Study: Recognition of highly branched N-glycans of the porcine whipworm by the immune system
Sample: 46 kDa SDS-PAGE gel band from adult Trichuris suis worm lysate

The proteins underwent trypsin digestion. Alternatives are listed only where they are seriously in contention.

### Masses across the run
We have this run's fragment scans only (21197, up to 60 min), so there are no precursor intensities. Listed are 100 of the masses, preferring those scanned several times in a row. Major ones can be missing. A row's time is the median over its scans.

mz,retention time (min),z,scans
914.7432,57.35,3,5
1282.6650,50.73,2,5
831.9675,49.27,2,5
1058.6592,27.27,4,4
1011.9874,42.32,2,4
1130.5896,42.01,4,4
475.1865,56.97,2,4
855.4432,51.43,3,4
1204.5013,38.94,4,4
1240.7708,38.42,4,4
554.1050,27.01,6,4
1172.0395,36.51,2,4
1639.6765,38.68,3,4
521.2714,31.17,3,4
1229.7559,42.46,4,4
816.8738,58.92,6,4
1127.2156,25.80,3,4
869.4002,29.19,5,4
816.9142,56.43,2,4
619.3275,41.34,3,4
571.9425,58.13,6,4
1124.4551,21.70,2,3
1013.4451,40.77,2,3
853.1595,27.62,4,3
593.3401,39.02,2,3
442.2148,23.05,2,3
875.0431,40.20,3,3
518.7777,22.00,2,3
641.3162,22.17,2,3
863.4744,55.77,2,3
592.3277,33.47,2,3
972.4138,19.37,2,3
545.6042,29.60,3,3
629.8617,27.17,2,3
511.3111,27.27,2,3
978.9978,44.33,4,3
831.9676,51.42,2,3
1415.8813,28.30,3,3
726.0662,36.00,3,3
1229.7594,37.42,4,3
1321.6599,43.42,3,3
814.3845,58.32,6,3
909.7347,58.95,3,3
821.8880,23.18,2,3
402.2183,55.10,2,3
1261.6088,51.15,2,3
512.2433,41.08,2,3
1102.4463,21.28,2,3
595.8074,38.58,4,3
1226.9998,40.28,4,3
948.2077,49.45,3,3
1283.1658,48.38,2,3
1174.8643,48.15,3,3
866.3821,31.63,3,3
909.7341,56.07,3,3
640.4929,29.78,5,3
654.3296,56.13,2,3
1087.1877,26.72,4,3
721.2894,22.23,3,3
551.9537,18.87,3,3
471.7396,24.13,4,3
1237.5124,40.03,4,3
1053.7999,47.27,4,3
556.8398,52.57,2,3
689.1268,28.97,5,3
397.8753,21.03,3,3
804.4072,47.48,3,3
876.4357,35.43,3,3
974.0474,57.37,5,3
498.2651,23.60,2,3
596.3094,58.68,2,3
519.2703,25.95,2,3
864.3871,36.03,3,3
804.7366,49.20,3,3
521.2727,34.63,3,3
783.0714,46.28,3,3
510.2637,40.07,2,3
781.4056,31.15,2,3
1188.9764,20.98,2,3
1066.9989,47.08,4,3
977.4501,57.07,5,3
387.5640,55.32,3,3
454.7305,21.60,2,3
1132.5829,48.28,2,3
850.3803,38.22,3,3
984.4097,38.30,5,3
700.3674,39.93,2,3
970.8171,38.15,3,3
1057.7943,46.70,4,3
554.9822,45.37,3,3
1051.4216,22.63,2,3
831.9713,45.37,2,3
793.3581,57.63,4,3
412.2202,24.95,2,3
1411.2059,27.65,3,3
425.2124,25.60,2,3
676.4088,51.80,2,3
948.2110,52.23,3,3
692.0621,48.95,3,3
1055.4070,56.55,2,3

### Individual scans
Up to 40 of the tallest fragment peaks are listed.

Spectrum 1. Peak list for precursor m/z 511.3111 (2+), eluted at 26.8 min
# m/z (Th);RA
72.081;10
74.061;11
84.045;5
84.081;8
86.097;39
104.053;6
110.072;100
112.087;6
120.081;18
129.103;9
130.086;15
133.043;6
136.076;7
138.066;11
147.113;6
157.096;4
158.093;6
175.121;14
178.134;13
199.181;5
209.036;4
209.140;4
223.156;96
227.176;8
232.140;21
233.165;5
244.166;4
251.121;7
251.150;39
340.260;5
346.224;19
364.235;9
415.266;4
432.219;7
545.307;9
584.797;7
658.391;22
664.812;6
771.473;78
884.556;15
Best match: HIILLAEGR (0.99)
Protein: Adenosylhomocysteinase (M513_01073, A0A085MXD7)
Fragment matches: y1 (175.121), y2 (232.140), y4 (432.219), y5 (545.307), y6 (658.391), y7 (771.473), y8 (884.556), b2 (251.150), b3 (364.235), y1-NH3 (158.093), b3-H2O (346.224), a2 (223.156), II-CO internal (199.181), II internal (227.176), IIL internal (340.260), imm. E-H2O (84.045), imm. L/I (86.097), imm. H (110.072), imm. R-NH3 (112.087)

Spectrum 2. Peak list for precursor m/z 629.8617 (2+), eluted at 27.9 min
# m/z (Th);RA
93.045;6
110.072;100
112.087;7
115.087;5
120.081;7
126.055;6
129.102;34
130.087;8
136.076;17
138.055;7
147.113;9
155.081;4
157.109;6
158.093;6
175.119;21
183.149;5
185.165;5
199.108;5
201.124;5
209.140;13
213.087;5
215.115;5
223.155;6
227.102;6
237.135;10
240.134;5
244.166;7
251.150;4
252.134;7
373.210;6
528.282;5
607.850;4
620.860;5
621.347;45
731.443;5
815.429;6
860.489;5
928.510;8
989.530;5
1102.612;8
Best match: RLEEVTSLVGR (0.99)
Protein: Succinate-CoA ligase subunit beta (M514_27026, A0A085MUB0)
Fragment matches: y1 (175.119), y7 (731.443), y8 (860.489), y9 (989.530), y10 (1102.612), b4 (528.282), b7 (815.429), b8 (928.510), y1-H2O (157.109), y1-NH3 (158.093), y2-NH3 (215.115), precursor-H2O++ (620.860), precursor-NH3++ (621.347), imm. R-NH3 (112.087)

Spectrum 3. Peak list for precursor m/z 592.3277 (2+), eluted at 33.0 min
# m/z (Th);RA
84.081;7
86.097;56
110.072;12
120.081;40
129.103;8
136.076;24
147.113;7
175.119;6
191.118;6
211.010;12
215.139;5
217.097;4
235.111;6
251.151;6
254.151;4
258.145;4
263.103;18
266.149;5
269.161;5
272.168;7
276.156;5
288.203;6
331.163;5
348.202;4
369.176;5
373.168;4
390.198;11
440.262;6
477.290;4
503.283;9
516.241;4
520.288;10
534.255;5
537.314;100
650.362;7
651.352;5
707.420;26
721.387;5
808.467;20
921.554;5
Best match: FDLTGIPPAPR (0.99)
Protein: Uncharacterized protein (M514_09088, A0A085N5I2)
Fragment matches: y1 (175.119), y2 (272.168), y4 (440.262), y5 (537.314), y5++ (269.161), y7 (707.420), y8 (808.467), y9 (921.554), b2 (263.103), b5 (534.255), y5-NH3 (520.288), b5-H2O (516.241), LT internal (215.139), PPA internal (266.149), imm. L/I (86.097), imm. F (120.081)

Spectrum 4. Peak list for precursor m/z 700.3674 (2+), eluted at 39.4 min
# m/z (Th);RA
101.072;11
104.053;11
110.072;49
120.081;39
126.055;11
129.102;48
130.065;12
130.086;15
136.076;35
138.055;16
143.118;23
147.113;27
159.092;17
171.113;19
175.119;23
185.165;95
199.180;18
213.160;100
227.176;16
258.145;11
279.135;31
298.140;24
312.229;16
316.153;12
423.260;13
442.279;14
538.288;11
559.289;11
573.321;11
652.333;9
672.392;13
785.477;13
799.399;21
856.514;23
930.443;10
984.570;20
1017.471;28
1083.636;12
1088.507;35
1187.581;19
Best match: VLVASMFNDYLK (0.99)
Protein: Protein disulfide-isomerase (M513_06612, A0A085N2H7)
Fragment matches: y1 (147.113), y3 (423.260), y4 (538.288), y5 (652.333), y6 (799.399), y7 (930.443), y8 (1017.471), y9 (1088.507), y10 (1187.581), b2 (213.160), b3 (312.229), y1-H2O (129.102), y1-NH3 (130.086), a2 (185.165), VA-CO internal (143.118), VA internal (171.113), VAS internal (258.145), imm. M (104.053), imm. F (120.081), imm. Y (136.076)

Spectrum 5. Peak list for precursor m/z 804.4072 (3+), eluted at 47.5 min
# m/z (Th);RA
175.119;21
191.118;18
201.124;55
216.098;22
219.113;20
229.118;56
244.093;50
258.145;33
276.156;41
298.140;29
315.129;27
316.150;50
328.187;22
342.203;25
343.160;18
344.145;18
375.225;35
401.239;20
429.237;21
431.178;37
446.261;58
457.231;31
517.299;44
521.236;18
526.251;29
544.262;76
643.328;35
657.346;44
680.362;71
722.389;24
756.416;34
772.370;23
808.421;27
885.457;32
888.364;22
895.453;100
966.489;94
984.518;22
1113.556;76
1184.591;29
Best match: LSDIDIVEVNEAFASQYAAVEK (0.99)
Protein: Acetyl-CoA C-acetyltransferase (M513_10372, A0A085NEL3)
Fragment matches: y2 (276.156), y3 (375.225), y4 (446.261), y5 (517.299), y6 (680.362), y7 (808.421), y8 (895.453), y9 (966.489), y10 (1113.556), y11 (1184.591), b2 (201.124), b3 (316.150), b4 (429.237), b5 (544.262), b6 (657.346), b7 (756.416), b8 (885.457), b9 (984.518), y2-H2O (258.145), b3-H2O (298.140), b5-H2O (526.251), a4 (401.239), AF-CO internal (191.118), SQ internal (216.098), AF internal (219.113), DI internal (229.118), NE internal (244.093), NEA internal (315.129), DIV internal (328.187), IDI internal (342.203), EVN internal (343.160), DID internal (344.145), SDID internal (431.178), DIDI internal (457.231)

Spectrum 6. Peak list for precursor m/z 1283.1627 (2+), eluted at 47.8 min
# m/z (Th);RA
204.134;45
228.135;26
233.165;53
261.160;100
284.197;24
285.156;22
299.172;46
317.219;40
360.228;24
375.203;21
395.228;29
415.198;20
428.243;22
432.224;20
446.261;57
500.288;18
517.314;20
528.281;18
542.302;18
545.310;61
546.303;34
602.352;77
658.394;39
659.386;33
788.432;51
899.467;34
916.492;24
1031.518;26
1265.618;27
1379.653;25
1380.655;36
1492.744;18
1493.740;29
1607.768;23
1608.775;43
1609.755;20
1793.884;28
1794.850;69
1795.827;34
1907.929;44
Best match: IFVQGIIWDIN[+0.9840]SFDQWGVELGK (0.95)
Protein: Glucose-6-phosphate isomerase (M513_06373, A0A085M671)
Fragment matches: y2 (204.134), y3 (317.219), y4 (446.261), y6 (602.352), y7 (788.432), y8 (916.492), y9 (1031.518), y11 (1265.618), y12 (1380.655), y13 (1493.740), y14 (1608.775), y15 (1794.850), y16 (1907.929), b2 (261.160), b3 (360.228), b5 (545.310), b6 (658.394), y8-NH3 (899.467), b5-NH3 (528.281), a2 (233.165), a5 (517.314), VQ internal (228.135), GII internal (284.197), VQG internal (285.156), QGI internal (299.172), FVQ internal (375.203), IWD internal (415.198), FVQG internal (432.224)

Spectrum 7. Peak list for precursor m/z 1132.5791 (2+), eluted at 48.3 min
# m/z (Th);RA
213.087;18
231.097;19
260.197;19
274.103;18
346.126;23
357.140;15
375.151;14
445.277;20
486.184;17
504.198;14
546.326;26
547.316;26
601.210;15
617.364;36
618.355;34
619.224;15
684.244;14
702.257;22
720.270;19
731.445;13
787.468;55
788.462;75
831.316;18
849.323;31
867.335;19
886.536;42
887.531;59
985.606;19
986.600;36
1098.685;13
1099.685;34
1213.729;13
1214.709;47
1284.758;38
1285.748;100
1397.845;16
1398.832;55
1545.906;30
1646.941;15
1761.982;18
Best match: SGETEDTFIADLVVGLATGQIK (0.90)
Protein: Enolase (M513_09564, A0A085LX43)
Fragment matches: y2 (260.197), y4 (445.277), y5 (546.326), y6 (617.364), y8 (787.468), y9 (886.536), y10 (985.606), y11 (1098.685), y12 (1213.729), y13 (1284.758), y14 (1397.845), b3 (274.103), b4 (375.151), b5 (504.198), b6 (619.224), b7 (720.270), b8 (867.335), b4-H2O (357.140), b5-H2O (486.184), b6-H2O (601.210), b7-H2O (702.257), b8-H2O (849.323), ET-H2O internal (213.087), ET internal (231.097), TED internal (346.126)

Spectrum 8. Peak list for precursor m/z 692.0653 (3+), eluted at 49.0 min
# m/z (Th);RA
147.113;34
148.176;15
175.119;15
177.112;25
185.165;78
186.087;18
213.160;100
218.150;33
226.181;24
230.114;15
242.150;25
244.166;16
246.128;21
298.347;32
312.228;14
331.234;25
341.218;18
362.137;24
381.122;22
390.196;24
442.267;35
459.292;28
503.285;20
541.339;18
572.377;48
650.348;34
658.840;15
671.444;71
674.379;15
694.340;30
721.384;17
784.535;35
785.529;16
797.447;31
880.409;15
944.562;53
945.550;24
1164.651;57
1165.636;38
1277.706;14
Best match: VLVTGAAGQIGYC[+57.0215]IVLQIAK (0.99)
Protein: Malate dehydrogenase (M513_08209, A0A085N797)
Fragment matches: y1 (147.113), y2 (218.150), y3 (331.234), y4 (459.292), y5 (572.377), y6 (671.444), y7 (784.535), y8 (944.562), y10 (1164.651), b2 (213.160), b3 (312.228), b6 (541.339), b9 (797.447), y4-NH3 (442.267), a2 (185.165), GQ internal (186.087), TGA internal (230.114), QI internal (242.150), VLQ internal (341.218), GYC[+57.0215] internal (381.122)

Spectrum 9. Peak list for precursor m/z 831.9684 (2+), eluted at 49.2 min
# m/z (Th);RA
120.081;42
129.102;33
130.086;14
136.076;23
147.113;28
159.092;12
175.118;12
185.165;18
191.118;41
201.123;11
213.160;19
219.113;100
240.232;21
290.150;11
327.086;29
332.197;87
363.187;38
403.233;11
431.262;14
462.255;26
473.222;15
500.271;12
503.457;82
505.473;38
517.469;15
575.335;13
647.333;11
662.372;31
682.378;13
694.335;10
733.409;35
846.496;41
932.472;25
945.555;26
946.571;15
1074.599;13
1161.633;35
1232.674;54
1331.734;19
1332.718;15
Best match: AFLVASEVLASLVSEK (0.99)
Protein: Malic enzyme (M514_03287, A0A085NL52)
Fragment matches: y1 (147.113), y3 (363.187), y4 (462.255), y5 (575.335), y6 (662.372), y7 (733.409), y8 (846.496), y9 (945.555), y10 (1074.599), y11 (1161.633), y12 (1232.674), y13 (1331.734), b2 (219.113), b3 (332.197), b4 (431.262), y1-H2O (129.102), y1-NH3 (130.086), a2 (191.118), LV-CO internal (185.165), SL internal (201.123), LV internal (213.160), imm. F (120.081)

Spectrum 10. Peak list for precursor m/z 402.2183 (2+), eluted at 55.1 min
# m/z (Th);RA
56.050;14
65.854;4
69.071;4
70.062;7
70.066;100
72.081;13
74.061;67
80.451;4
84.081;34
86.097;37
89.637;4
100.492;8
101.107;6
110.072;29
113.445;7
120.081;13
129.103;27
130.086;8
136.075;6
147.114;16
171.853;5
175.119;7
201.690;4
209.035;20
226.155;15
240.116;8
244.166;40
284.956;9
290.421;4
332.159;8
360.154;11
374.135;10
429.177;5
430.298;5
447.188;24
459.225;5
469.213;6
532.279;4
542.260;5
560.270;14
Best match: STNGSLPK (0.80)
Protein: Homeobox protein unc-4 (M514_05193, A0A085MZZ9), if the peptide is right
Fragment matches: y1 (147.114), y2 (244.166), b4 (360.154), b5 (447.188), b6 (560.270), y1-H2O (129.103), y1-NH3 (130.086), y2-H2O (226.155), b5-H2O (429.177), b6-H2O (542.260), a4 (332.159), a6 (532.279), imm. P (70.066), imm. T (74.061), imm. K-NH3 (84.081), imm. L/I (86.097), imm. K (101.107)

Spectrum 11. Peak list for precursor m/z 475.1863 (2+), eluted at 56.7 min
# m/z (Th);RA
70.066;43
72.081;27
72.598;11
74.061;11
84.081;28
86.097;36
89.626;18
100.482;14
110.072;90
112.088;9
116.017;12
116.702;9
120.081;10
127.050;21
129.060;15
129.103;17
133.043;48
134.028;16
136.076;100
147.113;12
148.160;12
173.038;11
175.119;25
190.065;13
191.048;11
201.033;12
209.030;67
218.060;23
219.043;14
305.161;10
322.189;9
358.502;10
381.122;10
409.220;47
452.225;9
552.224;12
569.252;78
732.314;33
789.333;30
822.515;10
Best match: C[+57.0215]GYC[+57.0215]SFR (0.99)
Protein: Uncharacterized protein (M514_10152, A0A085N0C9)
Fragment matches: y1 (175.119), y2 (322.189), y3 (409.220), y4 (569.252), y5 (732.314), y6 (789.333), b2 (218.060), b3 (381.122), y2-NH3 (305.161), y4-NH3 (552.224), a1 (133.043), a2 (190.065), imm. R-NH3 (112.088), imm. F (120.081), imm. Y (136.076)

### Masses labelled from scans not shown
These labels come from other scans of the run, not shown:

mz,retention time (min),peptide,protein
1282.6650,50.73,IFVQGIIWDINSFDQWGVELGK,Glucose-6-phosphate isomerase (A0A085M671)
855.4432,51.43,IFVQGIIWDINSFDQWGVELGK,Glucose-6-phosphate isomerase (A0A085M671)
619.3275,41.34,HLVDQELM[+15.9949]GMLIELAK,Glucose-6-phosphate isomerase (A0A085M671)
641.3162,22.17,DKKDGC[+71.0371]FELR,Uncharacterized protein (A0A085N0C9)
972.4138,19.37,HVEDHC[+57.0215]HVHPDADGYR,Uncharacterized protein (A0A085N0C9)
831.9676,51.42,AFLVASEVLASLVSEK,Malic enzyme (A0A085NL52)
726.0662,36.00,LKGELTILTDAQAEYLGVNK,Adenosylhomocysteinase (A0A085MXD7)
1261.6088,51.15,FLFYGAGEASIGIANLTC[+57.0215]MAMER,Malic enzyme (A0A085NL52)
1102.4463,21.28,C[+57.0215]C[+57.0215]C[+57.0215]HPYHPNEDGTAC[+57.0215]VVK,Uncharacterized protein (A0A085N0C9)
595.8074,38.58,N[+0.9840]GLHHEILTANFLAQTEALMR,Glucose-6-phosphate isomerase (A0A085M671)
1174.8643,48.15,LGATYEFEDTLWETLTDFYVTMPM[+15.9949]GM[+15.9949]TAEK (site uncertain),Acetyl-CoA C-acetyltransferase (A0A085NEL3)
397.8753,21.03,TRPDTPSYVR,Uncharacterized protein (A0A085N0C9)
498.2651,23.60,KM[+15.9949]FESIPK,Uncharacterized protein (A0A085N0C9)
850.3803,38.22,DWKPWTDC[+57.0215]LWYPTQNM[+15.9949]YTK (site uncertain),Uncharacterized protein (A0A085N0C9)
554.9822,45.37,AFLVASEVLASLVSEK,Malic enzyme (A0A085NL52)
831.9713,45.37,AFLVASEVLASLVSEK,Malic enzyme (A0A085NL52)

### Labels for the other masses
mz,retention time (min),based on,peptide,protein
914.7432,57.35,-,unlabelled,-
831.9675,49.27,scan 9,AFLVASEVLASLVSEK,Malic enzyme (A0A085NL52)
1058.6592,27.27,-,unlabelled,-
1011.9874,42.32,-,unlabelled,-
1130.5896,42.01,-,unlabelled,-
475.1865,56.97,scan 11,C[+57.0215]GYC[+57.0215]SFR,Uncharacterized protein (A0A085N0C9)
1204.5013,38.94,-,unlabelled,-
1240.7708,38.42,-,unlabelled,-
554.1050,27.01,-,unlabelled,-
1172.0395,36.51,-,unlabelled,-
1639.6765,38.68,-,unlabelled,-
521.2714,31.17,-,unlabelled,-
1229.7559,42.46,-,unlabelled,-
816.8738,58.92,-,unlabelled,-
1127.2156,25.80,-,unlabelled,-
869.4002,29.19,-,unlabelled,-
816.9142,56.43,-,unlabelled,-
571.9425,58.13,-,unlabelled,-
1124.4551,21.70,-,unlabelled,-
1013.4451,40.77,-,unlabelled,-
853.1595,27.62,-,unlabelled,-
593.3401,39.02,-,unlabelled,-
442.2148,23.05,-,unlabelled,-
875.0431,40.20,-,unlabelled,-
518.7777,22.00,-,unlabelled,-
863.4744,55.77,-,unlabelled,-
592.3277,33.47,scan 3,FDLTGIPPAPR,Uncharacterized protein (A0A085N5I2)
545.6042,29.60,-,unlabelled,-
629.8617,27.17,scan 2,RLEEVTSLVGR,Succinate-CoA ligase subunit beta (A0A085MUB0)
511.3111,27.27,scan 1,HIILLAEGR,Adenosylhomocysteinase (A0A085MXD7)
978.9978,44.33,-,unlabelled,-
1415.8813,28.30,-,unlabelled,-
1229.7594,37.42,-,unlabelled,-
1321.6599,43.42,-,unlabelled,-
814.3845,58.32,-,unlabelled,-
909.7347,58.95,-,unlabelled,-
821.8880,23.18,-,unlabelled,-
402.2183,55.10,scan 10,STNGSLPK (uncertain),"Homeobox protein unc-4 (A0A085MZZ9), if the peptide is right"
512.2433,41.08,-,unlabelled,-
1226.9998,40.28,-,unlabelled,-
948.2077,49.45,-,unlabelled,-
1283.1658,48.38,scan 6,IFVQGIIWDIN[+0.9840]SFDQWGVELGK,Glucose-6-phosphate isomerase (A0A085M671)
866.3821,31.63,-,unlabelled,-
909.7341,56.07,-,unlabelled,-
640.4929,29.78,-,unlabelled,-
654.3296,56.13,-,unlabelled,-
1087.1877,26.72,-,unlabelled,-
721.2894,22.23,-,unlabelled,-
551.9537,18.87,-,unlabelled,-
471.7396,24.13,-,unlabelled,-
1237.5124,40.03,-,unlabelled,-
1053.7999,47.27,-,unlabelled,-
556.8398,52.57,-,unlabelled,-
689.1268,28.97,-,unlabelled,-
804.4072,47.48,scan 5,LSDIDIVEVNEAFASQYAAVEK,Acetyl-CoA C-acetyltransferase (A0A085NEL3)
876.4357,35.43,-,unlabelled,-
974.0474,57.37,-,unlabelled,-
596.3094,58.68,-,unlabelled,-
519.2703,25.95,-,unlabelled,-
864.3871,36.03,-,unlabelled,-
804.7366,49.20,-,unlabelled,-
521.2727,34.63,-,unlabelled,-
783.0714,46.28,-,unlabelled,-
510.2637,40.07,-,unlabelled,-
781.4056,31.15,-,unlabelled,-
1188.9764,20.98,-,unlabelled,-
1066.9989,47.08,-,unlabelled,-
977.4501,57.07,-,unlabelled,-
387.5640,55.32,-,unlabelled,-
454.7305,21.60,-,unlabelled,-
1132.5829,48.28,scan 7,SGETEDTFIADLVVGLATGQIK,Enolase (A0A085LX43)
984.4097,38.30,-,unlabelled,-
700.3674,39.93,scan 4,VLVASMFNDYLK,Protein disulfide-isomerase (A0A085N2H7)
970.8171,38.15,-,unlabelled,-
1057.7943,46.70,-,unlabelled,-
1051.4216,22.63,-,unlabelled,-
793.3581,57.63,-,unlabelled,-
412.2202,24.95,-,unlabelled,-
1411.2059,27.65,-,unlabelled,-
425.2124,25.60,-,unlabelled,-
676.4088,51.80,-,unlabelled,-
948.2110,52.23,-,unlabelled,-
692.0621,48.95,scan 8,VLVTGAAGQIGYC[+57.0215]IVLQIAK,Malate dehydrogenase (A0A085N797)
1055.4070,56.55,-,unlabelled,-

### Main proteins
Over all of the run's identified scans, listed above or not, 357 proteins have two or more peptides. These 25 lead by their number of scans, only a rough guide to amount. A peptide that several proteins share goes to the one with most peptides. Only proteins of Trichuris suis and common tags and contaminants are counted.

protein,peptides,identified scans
"Uncharacterized protein (M514_10152, A0A085N0C9)",135,1020
"Glucose-6-phosphate isomerase (M513_06373, A0A085M671)",47,191
"Malic enzyme (M514_03287, A0A085NL52)",43,183
"Protein disulfide-isomerase (M513_06612, A0A085N2H7)",53,175
"Acetyl-CoA C-acetyltransferase (M513_10372, A0A085NEL3)",49,149
"phosphoenolpyruvate carboxykinase (GTP) (M513_02015, A0A085MIT4)",51,138
"Alpha-1,4 glucan phosphorylase (M514_10296, A0A085NIT5)",53,93
"fumarate hydratase (M514_11547, A0A085N670)",30,86
"Enolase (M513_09564, A0A085LX43)",33,78
"Dihydrolipoyl dehydrogenase (M513_06698, A0A085M5K5)",28,69
"Actin (M513_02500, A0A085MHX7)",26,66
"Tyrosinase copper-binding domain-containing protein (M513_03173, A0A085N949)",28,64
"Strictosidine synthase conserved region domain-containing protein (M513_07435, A0A085NCC8)",25,63
"Malate dehydrogenase (M513_08209, A0A085N797)",16,60
"Chaperone protein DnaK (M513_02876, A0A085MFV2)",29,59
"Glutamate dehydrogenase (M514_20725, A0A085NCA9)",26,57
"fumarate reductase (NADH) (M513_05825, A0A085NAE4)",29,52
"Uncharacterized protein (M513_01126, A0A085MKZ7)",21,49
"Vitellogenin domain-containing protein (M514_02266, A0A085NKW0)",40,47
"ATP synthase subunit beta (M514_04533, A0A085NIG7)",27,47
"Adenosylhomocysteinase (M513_01073, A0A085MXD7)",20,47
"Calsequestrin (M514_06089, A0A085NKA1)",23,46
"Uncharacterized protein (M514_09088, A0A085N5I2)",25,45
"Phosphoglycerate kinase (M513_03055, A0A085MFD5)",24,45
"Coronin (M514_12832, A0A085MYA5)",20,40